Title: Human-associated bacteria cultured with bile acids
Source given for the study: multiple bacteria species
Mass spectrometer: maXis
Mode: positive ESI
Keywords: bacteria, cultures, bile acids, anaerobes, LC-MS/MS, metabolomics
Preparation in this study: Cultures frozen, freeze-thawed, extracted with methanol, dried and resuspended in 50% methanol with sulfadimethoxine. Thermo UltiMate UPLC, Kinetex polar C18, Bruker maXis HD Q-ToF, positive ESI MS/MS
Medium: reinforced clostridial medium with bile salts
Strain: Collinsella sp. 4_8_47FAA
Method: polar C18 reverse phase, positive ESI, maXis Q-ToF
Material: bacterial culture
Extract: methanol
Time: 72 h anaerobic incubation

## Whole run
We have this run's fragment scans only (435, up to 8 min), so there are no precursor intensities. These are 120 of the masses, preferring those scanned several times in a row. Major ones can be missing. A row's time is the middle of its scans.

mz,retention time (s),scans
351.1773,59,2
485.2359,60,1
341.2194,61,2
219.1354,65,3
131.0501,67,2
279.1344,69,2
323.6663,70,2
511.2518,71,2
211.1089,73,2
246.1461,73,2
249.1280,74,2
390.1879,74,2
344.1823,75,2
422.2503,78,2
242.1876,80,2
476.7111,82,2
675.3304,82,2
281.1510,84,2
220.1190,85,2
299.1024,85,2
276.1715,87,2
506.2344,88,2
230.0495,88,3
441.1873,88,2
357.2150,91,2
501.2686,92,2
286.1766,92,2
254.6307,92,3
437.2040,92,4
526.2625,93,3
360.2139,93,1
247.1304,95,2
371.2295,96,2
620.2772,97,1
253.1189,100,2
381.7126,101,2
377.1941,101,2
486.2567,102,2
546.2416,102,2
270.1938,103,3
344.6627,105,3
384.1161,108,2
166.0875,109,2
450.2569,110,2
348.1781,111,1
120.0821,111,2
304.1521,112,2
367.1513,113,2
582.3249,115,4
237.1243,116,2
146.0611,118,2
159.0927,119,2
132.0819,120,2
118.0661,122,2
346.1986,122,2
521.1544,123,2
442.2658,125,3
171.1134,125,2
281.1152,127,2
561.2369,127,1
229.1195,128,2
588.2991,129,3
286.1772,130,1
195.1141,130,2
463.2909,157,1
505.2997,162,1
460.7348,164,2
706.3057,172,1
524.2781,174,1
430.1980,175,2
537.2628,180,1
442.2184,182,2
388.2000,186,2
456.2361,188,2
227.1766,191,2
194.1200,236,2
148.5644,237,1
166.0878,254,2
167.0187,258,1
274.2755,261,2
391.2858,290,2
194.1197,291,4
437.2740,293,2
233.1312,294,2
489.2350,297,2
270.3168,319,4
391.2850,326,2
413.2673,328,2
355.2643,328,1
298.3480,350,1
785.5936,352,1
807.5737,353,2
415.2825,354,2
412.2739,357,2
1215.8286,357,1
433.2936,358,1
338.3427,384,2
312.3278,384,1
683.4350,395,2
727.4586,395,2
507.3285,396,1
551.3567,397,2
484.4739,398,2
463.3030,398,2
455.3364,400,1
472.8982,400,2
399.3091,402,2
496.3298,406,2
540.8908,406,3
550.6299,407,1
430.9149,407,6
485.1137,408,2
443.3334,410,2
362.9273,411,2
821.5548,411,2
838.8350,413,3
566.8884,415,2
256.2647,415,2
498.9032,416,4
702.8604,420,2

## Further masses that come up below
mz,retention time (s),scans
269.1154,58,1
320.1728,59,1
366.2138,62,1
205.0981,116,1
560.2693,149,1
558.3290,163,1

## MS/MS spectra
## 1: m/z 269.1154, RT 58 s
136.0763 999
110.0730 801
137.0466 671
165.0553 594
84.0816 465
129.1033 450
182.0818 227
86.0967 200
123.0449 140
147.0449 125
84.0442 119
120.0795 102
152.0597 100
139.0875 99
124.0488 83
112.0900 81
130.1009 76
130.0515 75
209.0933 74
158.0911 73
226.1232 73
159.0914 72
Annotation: Tentatively Ser-Tyr, NC(CO)C(=O)NC(Cc1ccc(O)cc1)C(=O)O or a related isomer (C12H16N2O5, [M+H]+). Confidence 0.53. Class: Carboxylic acids and derivatives.
Peak assignments: m/z 84.0442 C4H6NO+ | m/z 84.0816 C5H10N+ | m/z 86.0967 C5H12N+ | m/z 123.0449 C7H7O2+ | m/z 136.0763 C8H10NO+ | m/z 137.0466 C7H7NO2+• | m/z 139.0875 C7H11N2O+ | m/z 147.0449 C9H7O2+ | m/z 159.0914 C10H11N2+ | m/z 165.0553 C9H9O3+ | m/z 182.0818 C9H12NO3+ loss of C3H5NO2 | m/z 209.0933 C10H13N2O3+ loss of C2H4O2

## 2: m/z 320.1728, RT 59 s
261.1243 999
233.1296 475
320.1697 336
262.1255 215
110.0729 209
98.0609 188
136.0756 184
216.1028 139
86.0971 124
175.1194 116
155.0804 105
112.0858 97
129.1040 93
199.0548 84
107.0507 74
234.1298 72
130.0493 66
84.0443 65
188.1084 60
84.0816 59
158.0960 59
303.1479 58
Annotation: Tentatively N=C(N)NCCCC1NC(=O)C(Cc2ccc(O)cc2)NC1=O or a related isomer (C15H21N5O3, [M+H]+). Confidence 0.61.
Peak assignments: m/z 84.0443 C4H6NO+ | m/z 84.0816 C5H10N+ | m/z 86.0971 C5H12N+ | m/z 98.0609 C5H8NO+ | m/z 130.0493 C5H8NO3+ | m/z 136.0756 C8H10NO+ | m/z 155.0804 C5H9N5O+• | m/z 158.0960 C11H12N+ | m/z 175.1194 C6H15N4O2+ | m/z 216.1028 C13H14NO2+ | m/z 233.1296 C13H17N2O2+ loss of C2H5N3O | m/z 261.1243 C14H17N2O3+ loss of CH5N3 | m/z 320.1697 C15H22N5O3+ (precursor)

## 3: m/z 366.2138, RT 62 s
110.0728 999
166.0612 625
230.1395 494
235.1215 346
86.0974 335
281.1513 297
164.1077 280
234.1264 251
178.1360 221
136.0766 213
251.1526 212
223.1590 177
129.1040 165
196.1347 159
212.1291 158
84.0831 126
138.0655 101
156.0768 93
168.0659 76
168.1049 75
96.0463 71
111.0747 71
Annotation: Tentatively CCC(C)C(N)C(=O)NC(Cc1cnc[nH]1)C(=O)N1CCCC1C(=O)O or a related isomer (C17H27N5O4, [M+H]+). Confidence 0.52.
Peak assignments: m/z 86.0974 C5H12N+ | m/z 136.0766 C8H10NO+ | m/z 138.0655 C6H8N3O+ | m/z 156.0768 C6H10N3O2+ | m/z 164.1077 C10H14NO+ | m/z 166.0612 C7H8N3O2+ | m/z 178.1360 C12H18O+• | m/z 212.1291 C11H18NO3+ | m/z 235.1215 C13H17NO3+• | m/z 251.1526 C14H21NO3+•

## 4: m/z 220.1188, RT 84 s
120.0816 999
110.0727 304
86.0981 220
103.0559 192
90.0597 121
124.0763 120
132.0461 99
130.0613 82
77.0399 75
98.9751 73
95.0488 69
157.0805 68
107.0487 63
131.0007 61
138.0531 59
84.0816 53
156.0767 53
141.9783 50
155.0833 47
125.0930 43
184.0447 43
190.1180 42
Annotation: Likely pantothenic acid, CC(C)(CO)C(O)C(=O)NCCC(=O)O (C9H17NO5, [M+H]+). This scan alone may not settle the call. Confidence 0.83.
Candidates for C9H17NO5 [M+H]+, with the chance of each: pantothenic acid, CC(C)(CO)C(O)C(=O)NCCC(=O)O (0.83) | not listed (0.17)
Peak assignments: m/z 84.0816 C5H10N+ | m/z 95.0488 C6H7O+ | m/z 107.0487 C7H7O+ | m/z 120.0816 C8H10N+ | m/z 124.0763 C7H10NO+

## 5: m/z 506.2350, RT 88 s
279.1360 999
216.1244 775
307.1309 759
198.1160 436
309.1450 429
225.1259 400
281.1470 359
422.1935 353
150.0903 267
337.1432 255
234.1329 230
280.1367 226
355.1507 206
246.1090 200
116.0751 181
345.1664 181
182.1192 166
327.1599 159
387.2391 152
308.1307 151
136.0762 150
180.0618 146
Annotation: Likely formula C21H35N3O11 ([M+H]+, ion C21H36N3O11+). Confidence 0.73.
Candidates for C21H35N3O11 [M+H]+, with the chance of each: CC(C)C(NCC(=O)C(O)C(O)C(O)CO)C(=O)NC(CCC(=O)O)C(=O)N1CCCC1C(=O)O (in silico) (0.13) | not listed (0.87)
Peak assignments: m/z 136.0762 C8H10NO+ | m/z 180.0618 C4H10N3O5+ | m/z 198.1160 C13H14N2+• | m/z 216.1244 C13H16N2O+• | m/z 225.1259 C14H15N3+• | m/z 234.1329 C10H20NO5+ | m/z 246.1090 C9H16N3O5+ | m/z 309.1450 C15H21N2O5+ | m/z 327.1599 C20H23O4+ | m/z 345.1664 C15H25N2O7+ | m/z 355.1507 C16H23N2O7+ | m/z 387.2391 C20H35O7+ | m/z 422.1935 C20H28N3O7+

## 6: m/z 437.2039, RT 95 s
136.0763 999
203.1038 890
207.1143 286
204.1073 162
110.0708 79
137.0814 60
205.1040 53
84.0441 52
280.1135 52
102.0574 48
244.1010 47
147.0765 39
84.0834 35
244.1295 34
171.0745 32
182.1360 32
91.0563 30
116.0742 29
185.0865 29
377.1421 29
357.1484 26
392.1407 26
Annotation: Likely formula C20H28N4O7 ([M+H]+, ion C20H29N4O7+). Confidence 0.95. Class: Polypeptides.
Peak assignments: m/z 84.0441 C4H6NO+ | m/z 110.0708 C5H8N3+ | m/z 136.0763 C8H10NO+ | m/z 203.1038 C8H15N2O4+ | m/z 280.1135 C9H18N3O7+

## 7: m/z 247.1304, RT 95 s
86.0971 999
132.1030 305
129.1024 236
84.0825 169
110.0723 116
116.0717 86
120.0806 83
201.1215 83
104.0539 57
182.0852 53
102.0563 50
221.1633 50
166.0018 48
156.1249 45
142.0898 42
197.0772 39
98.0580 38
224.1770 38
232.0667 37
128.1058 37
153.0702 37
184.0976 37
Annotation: Likely formula C10H18N2O5 ([M+H]+, ion C10H19N2O5+). Confidence 0.76. Class: Carboxylic acids and derivatives. This scan alone may not settle the call.
Candidates for C10H18N2O5 [M+H]+, with the chance of each: aspartylleucine, CC(C)CC(NC(=O)C(N)CC(=O)O)C(=O)O (0.06) | Asp-Ile, CCC(C)C(NC(=O)C(N)CC(=O)O)C(=O)O (0.03) | Leu-Asp, CC(C)CC(N)C(=O)NC(CC(=O)O)C(=O)O (0.03) | not listed (0.88)
Peak assignments: m/z 86.0971 C5H12N+ | m/z 120.0806 C8H10N+ | m/z 129.1024 C6H13N2O+

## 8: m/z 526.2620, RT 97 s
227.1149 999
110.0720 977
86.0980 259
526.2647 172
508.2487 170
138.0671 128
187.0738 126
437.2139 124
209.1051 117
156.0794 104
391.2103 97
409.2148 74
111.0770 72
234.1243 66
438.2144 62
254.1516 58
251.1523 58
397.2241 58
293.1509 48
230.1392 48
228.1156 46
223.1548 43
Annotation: Likely formula C22H35N7O8 ([M+H]+, ion C22H36N7O8+). Confidence 0.96. Class: Polypeptides.
Candidates for C22H35N7O8 [M+H]+, with the chance of each: CCC(C)C(NC(=O)CNC(=O)C(N)CCC(=O)O)C(=O)NC(Cc1cnc[nH]1)C(=O)NC(C)C(=O)O (in silico) (0.14) | CC(C)CC(NC(=O)CNC(=O)C(N)CCC(=O)O)C(=O)NC(Cc1cnc[nH]1)C(=O)NC(C)C(=O)O (0.08) | not listed (0.78)
Peak assignments: m/z 110.0720 C5H8N3+ | m/z 138.0671 C6H8N3O+ | m/z 187.0738 C10H9N3O+• | m/z 209.1051 C11H15NO3+• | m/z 234.1243 C12H16N3O2+ | m/z 293.1509 C15H21N2O4+ | m/z 437.2139 C19H29N6O6+ loss of C3H7NO2 | m/z 508.2487 C22H34N7O7+ loss of H2O | m/z 526.2647 C22H36N7O8+ (precursor)

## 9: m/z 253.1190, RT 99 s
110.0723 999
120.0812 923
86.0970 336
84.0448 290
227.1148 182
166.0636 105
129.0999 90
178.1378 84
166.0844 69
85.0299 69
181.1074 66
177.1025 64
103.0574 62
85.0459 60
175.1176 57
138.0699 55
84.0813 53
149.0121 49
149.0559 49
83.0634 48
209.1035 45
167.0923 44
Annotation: [M+H]+ of C12H16N2O4; probably Ser-phe, NC(CO)C(=O)NC(Cc1ccccc1)C(=O)O or a near isomer. Confidence 0.70. Class: Carboxylic acids and derivatives.
Candidates for C12H16N2O4 [M+H]+, with the chance of each: Ser-phe, NC(CO)C(=O)NC(Cc1ccccc1)C(=O)O (0.27) | H-Phe-Ser-OH, NC(Cc1ccccc1)C(=O)NC(CO)C(=O)O (0.05) | not listed (0.68)
Peak assignments: m/z 84.0448 C4H6NO+ | m/z 84.0813 C5H10N+ | m/z 86.0970 C5H12N+ | m/z 120.0812 C8H10N+ | m/z 149.0559 C4H9N2O4+ | m/z 177.1025 C10H13N2O+ loss of C2H4O3 | m/z 227.1148 C11H17NO4+•

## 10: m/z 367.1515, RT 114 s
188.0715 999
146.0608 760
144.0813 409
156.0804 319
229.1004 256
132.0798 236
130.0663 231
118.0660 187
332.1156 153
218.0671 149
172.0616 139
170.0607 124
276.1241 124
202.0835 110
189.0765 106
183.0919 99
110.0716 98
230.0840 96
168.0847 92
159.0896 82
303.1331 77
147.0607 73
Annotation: Tentative: 1-beta-D-Glucopyranosyl-L-tryptophan (C17H22N2O7, [M+H]+), NC(Cc1cn(C2OC(CO)C(O)C(O)C2O)c2ccccc12)C(=O)O, or a close isomer.
Peak assignments: m/z 118.0660 C8H8N+ | m/z 132.0798 C9H10N+ | m/z 144.0813 C10H10N+ | m/z 146.0608 C9H8NO+ | m/z 156.0804 C11H10N+ | m/z 170.0607 C11H8NO+ | m/z 183.0919 C12H11N2+ | m/z 188.0715 C11H10NO2+ | m/z 218.0671 C8H12NO6+ | m/z 276.1241 C15H18NO4+ loss of C2H5NO3 | m/z 303.1331 C16H19N2O4+ loss of CH2O2 + H2O

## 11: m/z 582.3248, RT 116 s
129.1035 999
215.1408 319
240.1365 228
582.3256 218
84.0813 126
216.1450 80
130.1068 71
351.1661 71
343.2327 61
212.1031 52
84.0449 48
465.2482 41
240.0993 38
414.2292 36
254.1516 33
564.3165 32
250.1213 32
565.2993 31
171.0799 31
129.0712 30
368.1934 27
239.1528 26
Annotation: Likely formula C26H43N7O8 ([M+H]+, ion C26H44N7O8+).

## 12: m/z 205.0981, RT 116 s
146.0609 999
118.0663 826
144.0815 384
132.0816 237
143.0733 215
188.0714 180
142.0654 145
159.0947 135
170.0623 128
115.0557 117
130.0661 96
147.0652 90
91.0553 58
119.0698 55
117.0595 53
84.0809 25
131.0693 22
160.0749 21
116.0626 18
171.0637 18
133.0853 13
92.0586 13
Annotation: Level 2: Tryptophan | C11H12N2O2 | [M+H]+ | c12ccccc1c(CC(N)C(=O)O)c[nH]2. Belongs to Organoheterocyclic compounds > Indoles and derivatives.
Peak assignments: m/z 132.0816 C9H10N+ (*Cc1c[nH]c2ccccc12) | m/z 142.0654 C10H8N+ loss of CH5NO2 | m/z 143.0733 C10H9N+• | m/z 144.0815 C10H10N+ loss of CH3NO2 | m/z 146.0609 C9H8NO+ loss of C2H5NO | m/z 188.0714 C11H10NO2+ loss of NH3

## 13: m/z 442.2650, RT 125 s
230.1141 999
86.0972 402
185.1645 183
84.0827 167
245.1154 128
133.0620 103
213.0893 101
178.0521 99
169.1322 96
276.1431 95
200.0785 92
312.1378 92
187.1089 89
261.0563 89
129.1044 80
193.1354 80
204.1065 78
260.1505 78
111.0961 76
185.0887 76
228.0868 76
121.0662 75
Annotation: Likely formula C20H35N5O6 ([M+H]+, ion C20H36N5O6+). This scan alone may not settle the call. Confidence 0.91.
Candidates for C20H35N5O6 [M+H]+, with the chance of each: CC(C)CC(N)C(=O)NC(C(=O)N1CCCC1C(=O)NC(CC(N)=O)C(=O)O)C(C)C (in silico) (0.08) | CCC(C)C(N)C(=O)NC(C(=O)N1CCCC1C(=O)NC(CC(N)=O)C(=O)O)C(C)C (in silico) (0.05) | not listed (0.87)
Peak assignments: m/z 86.0972 C5H12N+ | m/z 185.1645 C10H21N2O+ | m/z 200.0785 C6H10N5O3+ | m/z 213.0893 C12H11N3O+• | m/z 230.1141 C9H16N3O4+ | m/z 260.1505 C12H22NO5+ | m/z 276.1431 C12H22NO6+

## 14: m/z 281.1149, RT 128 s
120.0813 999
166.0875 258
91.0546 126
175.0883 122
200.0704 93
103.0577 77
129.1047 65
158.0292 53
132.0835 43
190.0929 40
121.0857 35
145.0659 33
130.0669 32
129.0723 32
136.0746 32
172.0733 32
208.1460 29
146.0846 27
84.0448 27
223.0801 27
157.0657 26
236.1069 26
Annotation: Tentatively Asp-Phe, NC(CC(=O)O)C(=O)NC(Cc1ccccc1)C(=O)O or a related isomer (C13H16N2O5, [M+H]+). Confidence 0.52. Class: Carboxylic acids and derivatives. This scan alone may not settle the call.
Peak assignments: m/z 91.0546 C7H7+ | m/z 120.0813 C8H10N+ | m/z 200.0704 C12H10NO2+

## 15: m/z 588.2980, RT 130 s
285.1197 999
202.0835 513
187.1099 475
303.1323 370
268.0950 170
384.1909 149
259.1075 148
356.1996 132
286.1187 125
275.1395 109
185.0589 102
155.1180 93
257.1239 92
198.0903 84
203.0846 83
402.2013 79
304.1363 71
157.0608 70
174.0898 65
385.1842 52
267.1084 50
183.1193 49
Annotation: Likely formula C24H41N7O10 ([M+H]+, ion C24H42N7O10+). Confidence 0.94. Class: Carboxylic acids and derivatives.
Peak assignments: m/z 155.1180 C8H15N2O+ | m/z 157.0608 C6H9N2O3+ | m/z 185.0589 C12H9O2+ | m/z 187.1099 C11H13N3+• | m/z 202.0835 C8H8N7+ | m/z 259.1075 C14H15N2O3+ | m/z 268.0950 C12H10N7O+ | m/z 275.1395 C15H19N2O3+ | m/z 285.1197 C11H17N4O5+ | m/z 286.1187 C15H16N3O3+ | m/z 384.1909 C21H26N3O4+ | m/z 402.2013 C21H28N3O5+

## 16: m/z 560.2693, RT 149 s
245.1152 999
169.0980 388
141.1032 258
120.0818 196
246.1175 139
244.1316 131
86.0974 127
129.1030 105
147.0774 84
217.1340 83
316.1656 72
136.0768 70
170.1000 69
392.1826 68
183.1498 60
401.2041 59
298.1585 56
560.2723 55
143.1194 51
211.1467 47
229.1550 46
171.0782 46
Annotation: [M+H]+ of C27H37N5O8; probably CC(N)C(=O)N1CCCC1C(=O)NC(Cc1ccccc1)C(=O)N1CCCC1C(=O)NC(CCC(=O)O)C(=O)O or a near isomer. Confidence 0.71. Class: Polypeptides.
Peak assignments: m/z 86.0974 C5H12N+ | m/z 129.1030 C6H13N2O+ | m/z 141.1032 C7H13N2O+ | m/z 147.0774 C5H11N2O3+ | m/z 169.0980 C8H13N2O2+ | m/z 183.1498 C10H19N2O+ | m/z 217.1340 C13H17N2O+ | m/z 229.1550 C11H21N2O3+ | m/z 245.1152 C13H15N3O2+• | m/z 298.1585 C22H20N+ | m/z 316.1656 C17H22N3O3+ | m/z 392.1826 C19H26N3O6+ | m/z 401.2041 C17H29N4O7+ | m/z 560.2723 C27H38N5O8+ (precursor)

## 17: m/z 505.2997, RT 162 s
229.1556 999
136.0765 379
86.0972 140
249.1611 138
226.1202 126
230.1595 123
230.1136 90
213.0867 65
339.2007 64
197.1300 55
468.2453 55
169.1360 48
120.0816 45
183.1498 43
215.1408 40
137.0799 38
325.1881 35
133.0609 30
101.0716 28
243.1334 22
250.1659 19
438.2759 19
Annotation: Tentatively CCC(C)C(NC(=O)C1CCCN1C(=O)C(NC(=O)C(N)Cc1ccc(O)cc1)C(C)CC)C(=O)O or a related isomer (C26H40N4O6, [M+H]+). Confidence 0.52.
Candidates for C26H40N4O6 [M+H]+, with the chance of each: CCC(C)C(NC(=O)C1CCCN1C(=O)C(NC(=O)C(N)Cc1ccc(O)cc1)C(C)CC)C(=O)O (0.38) | CCC(C)C(NC(=O)C1CCCN1C(=O)C(CC(C)C)NC(=O)C(N)Cc1ccc(O)cc1)C(=O)O (in silico) (0.03) | CCC(C)C(NC(=O)C(N)Cc1ccc(O)cc1)C(=O)N1CCCC1C(=O)NC(CC(C)C)C(=O)O (in silico) (0.03) | not listed (0.56)
Peak assignments: m/z 86.0972 C5H12N+ | m/z 120.0816 C8H10N+ | m/z 136.0765 C8H10NO+ | m/z 183.1498 C10H19N2O+ | m/z 213.0867 C9H13N2O4+ | m/z 229.1556 C11H21N2O3+ | m/z 230.1136 C9H16N3O4+ | m/z 249.1611 C14H21N2O2+ | m/z 339.2007 C16H27N4O4+

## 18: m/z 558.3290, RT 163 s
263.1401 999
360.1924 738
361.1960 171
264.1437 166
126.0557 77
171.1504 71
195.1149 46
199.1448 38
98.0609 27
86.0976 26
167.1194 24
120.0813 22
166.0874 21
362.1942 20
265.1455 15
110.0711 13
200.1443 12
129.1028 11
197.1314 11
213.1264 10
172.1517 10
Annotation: [M+H]+ of C29H43N5O6; probably CC(C)C(N)C(=O)NC(C(=O)N1CCCC1C(=O)N1CCCC1C(=O)NC(Cc1ccccc1)C(=O)O)C(C)C or a near isomer. Confidence 0.78. Class: Polypeptides.
Peak assignments: m/z 126.0557 C6H8NO2+ | m/z 263.1401 C14H19N2O3+ | m/z 360.1924 C19H26N3O4+

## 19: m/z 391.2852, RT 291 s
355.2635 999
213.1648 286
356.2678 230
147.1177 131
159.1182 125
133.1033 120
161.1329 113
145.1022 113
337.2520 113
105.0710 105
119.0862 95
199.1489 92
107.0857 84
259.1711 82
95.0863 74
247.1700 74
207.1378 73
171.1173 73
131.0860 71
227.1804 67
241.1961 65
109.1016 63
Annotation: [M+H-H2O]+, C24H40O5, CC(CCC(=O)O)C1CCC2C3C(O)CC4CC(O)CCC4(C)C3CC(O)C12C, cholic acid [level 2] Alternative with the same formula: CC(CCC(=O)O)C1CCC2(O)C3C(O)CC4CC(O)CCC4(C)C3CCC12C.
Peak assignments: m/z 95.0863 C7H11+ | m/z 107.0857 C8H11+ | m/z 109.1016 C8H13+ | m/z 119.0862 C9H11+ | m/z 131.0860 C10H11+ | m/z 147.1177 C11H15+ | m/z 161.1329 C12H17+ | m/z 171.1173 C13H15+ | m/z 199.1489 C15H19+ | m/z 207.1378 C13H19O2+ | m/z 213.1648 C16H21+ | m/z 227.1804 C17H23+ | m/z 241.1961 C18H25+ | m/z 247.1700 C16H23O2+ | m/z 337.2520 C24H33O+ loss of 3 H2O | m/z 355.2635 C24H35O2+ loss of 2 H2O

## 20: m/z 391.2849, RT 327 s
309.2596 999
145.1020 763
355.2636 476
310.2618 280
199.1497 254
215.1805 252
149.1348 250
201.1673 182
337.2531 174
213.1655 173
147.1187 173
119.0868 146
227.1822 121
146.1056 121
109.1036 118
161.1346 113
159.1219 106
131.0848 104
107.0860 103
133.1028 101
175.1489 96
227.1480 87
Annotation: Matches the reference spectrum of 12-Ketolithocholic acid. Formula C24H38O4, ion [M+H]+, structure OC1CCC2(C)C(CCC3C2CC(=O)C2(C)C(C(C)CCC(=O)O)CCC32)C1. (Steroids and steroid derivatives).
Peak assignments: m/z 107.0860 C8H11+ | m/z 131.0848 C10H11+ | m/z 145.1020 C11H13+ | m/z 175.1489 C13H19+ | m/z 215.1805 C16H23+ | m/z 337.2531 C24H33O+ loss of 3 H2O | m/z 355.2636 C24H35O2+ loss of 2 H2O

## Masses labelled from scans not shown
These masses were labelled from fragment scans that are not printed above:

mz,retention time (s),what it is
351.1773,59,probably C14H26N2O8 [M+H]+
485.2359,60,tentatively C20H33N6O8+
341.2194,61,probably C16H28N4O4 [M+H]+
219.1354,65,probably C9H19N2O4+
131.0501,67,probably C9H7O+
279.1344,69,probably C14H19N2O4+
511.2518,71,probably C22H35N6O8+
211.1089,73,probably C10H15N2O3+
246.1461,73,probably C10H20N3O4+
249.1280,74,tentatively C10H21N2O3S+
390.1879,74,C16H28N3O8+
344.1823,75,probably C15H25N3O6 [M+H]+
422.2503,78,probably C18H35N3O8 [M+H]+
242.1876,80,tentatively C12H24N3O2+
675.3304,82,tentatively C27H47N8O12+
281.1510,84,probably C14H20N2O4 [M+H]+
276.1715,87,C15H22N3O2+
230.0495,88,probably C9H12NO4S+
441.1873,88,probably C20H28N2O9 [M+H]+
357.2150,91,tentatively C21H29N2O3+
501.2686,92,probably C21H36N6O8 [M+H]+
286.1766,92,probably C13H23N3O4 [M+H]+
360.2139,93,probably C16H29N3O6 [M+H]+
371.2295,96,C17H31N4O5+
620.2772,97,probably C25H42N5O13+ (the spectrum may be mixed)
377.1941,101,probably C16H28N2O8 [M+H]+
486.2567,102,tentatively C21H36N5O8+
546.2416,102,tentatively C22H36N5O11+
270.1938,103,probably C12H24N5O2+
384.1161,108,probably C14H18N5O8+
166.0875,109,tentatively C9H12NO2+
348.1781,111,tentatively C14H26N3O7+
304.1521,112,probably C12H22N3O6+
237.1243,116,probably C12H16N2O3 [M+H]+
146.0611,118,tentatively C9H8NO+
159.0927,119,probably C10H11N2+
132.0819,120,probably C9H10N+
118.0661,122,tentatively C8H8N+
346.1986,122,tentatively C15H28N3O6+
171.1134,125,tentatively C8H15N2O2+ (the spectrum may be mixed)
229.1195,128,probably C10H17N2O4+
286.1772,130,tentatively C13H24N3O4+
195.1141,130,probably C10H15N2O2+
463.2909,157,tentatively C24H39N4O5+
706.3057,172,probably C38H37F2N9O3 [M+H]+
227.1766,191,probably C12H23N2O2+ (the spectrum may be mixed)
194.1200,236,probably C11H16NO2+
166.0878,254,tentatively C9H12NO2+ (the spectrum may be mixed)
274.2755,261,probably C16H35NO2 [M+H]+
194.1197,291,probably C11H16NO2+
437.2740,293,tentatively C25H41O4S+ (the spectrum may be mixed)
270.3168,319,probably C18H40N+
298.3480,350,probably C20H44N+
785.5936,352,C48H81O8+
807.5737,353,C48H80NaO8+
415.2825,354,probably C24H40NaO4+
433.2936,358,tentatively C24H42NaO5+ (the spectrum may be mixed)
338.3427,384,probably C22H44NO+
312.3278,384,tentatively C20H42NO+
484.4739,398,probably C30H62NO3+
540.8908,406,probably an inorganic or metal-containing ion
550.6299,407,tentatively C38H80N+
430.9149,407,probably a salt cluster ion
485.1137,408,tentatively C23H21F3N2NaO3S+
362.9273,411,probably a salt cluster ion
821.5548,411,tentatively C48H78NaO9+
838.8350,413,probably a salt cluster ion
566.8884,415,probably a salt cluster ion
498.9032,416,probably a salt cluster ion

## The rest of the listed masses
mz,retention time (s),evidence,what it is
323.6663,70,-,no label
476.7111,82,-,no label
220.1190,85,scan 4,"likely pantothenic acid, C9H17NO5 [M+H]+"
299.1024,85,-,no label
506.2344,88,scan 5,probably C21H35N3O11 [M+H]+
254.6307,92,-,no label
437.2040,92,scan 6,probably C20H28N4O7 [M+H]+
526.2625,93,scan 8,probably C22H35N7O8 [M+H]+
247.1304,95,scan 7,probably C10H18N2O5 [M+H]+
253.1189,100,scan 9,"likely Ser-phe or an isomer, C12H16N2O4 [M+H]+"
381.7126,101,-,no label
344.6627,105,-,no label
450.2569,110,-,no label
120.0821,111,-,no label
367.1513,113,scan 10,"tentatively 1-beta-D-Glucopyranosyl-L-tryptophan or an isomer, C17H22N2O7 [M+H]+"
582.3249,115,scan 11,probably C26H43N7O8 [M+H]+
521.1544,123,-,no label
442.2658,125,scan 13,probably C20H35N5O6 [M+H]+
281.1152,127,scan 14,"tentatively Asp-Phe or an isomer, C13H16N2O5 [M+H]+"
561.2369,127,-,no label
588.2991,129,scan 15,probably C24H41N7O10 [M+H]+
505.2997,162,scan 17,"tentatively CCC(C)C(NC(=O)C1CCCN1C(=O)C(NC(=O)C(N)Cc1ccc(O)cc1)C(C)CC)C(=O)O or an isomer, C26H40N4O6 [M+H]+"
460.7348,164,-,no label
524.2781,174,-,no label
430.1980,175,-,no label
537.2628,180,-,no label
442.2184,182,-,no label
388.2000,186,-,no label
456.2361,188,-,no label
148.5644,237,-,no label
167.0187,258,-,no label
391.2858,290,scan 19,"putatively cholic acid or an isomer, C24H40O5 [M+H-H2O]+"
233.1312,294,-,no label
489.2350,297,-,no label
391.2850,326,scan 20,"putatively 12-Ketolithocholic acid, C24H38O4 [M+H]+"
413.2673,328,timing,probably [M+Na]+ of the molecule that gives 391.2850 (putatively 12-Ketolithocholic acid)
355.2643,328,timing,probably [M+H-2H2O]+ of the molecule that gives 391.2850 (putatively 12-Ketolithocholic acid)
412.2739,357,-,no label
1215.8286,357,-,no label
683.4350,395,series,"probably an ethoxylated polymer, in a series with steps of C2H4O"
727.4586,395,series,"probably an ethoxylated polymer, in a series with steps of C2H4O"
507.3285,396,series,"probably an ethoxylated polymer, in a series with steps of C2H4O"
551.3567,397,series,"probably an ethoxylated polymer, in a series with steps of C2H4O"
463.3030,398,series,"probably an ethoxylated polymer, in a series with steps of C2H4O"
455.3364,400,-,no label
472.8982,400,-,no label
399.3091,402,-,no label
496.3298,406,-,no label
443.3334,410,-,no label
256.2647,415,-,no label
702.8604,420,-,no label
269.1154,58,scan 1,"tentatively Ser-Tyr or an isomer, C12H16N2O5 [M+H]+"
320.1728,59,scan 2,"tentatively N=C(N)NCCCC1NC(=O)C(Cc2ccc(O)cc2)NC1=O or an isomer, C15H21N5O3 [M+H]+"
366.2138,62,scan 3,"tentatively CCC(C)C(N)C(=O)NC(Cc1cnc[nH]1)C(=O)N1CCCC1C(=O)O or an isomer, C17H27N5O4 [M+H]+"
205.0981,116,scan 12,"putatively Tryptophan, C11H12N2O2 [M+H]+"
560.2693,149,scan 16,"likely CC(N)C(=O)N1CCCC1C(=O)NC(Cc1ccccc1)C(=O)N1CCCC1C(=O)NC(CCC(=O)O)C(=O)O or an isomer, C27H37N5O8 [M+H]+"
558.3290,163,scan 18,"likely CC(C)C(N)C(=O)NC(C(=O)N1CCCC1C(=O)N1CCCC1C(=O)NC(Cc1ccccc1)C(=O)O)C(C)C or an isomer, C29H43N5O6 [M+H]+"

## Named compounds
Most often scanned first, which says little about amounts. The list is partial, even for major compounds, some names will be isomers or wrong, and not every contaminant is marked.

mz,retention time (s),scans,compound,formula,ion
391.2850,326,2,putatively 12-Ketolithocholic acid,C24H38O4,[M+H]+
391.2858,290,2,putatively cholic acid or an isomer,C24H40O5,[M+H-H2O]+
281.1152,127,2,tentatively Asp-Phe or an isomer,C13H16N2O5,[M+H]+
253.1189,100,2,likely Ser-phe or an isomer,C12H16N2O4,[M+H]+
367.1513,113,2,tentatively 1-beta-D-Glucopyranosyl-L-tryptophan or an isomer,C17H22N2O7,[M+H]+
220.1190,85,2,likely pantothenic acid,C9H17NO5,[M+H]+
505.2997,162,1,tentatively CCC(C)C(NC(=O)C1CCCN1C(=O)C(NC(=O)C(N)Cc1ccc(O)cc1)C(C)CC)C(=O)O or an isomer,C26H40N4O6,[M+H]+
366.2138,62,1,tentatively CCC(C)C(N)C(=O)NC(Cc1cnc[nH]1)C(=O)N1CCCC1C(=O)O or an isomer,C17H27N5O4,[M+H]+
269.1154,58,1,tentatively Ser-Tyr or an isomer,C12H16N2O5,[M+H]+
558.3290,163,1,likely CC(C)C(N)C(=O)NC(C(=O)N1CCCC1C(=O)N1CCCC1C(=O)NC(Cc1ccccc1)C(=O)O)C(C)C or an isomer,C29H43N5O6,[M+H]+
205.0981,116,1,putatively Tryptophan,C11H12N2O2,[M+H]+
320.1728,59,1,tentatively N=C(N)NCCCC1NC(=O)C(Cc2ccc(O)cc2)NC1=O or an isomer,C15H21N5O3,[M+H]+
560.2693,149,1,likely CC(N)C(=O)N1CCCC1C(=O)NC(Cc1ccccc1)C(=O)N1CCCC1C(=O)NC(CCC(=O)O)C(=O)O or an isomer,C27H37N5O8,[M+H]+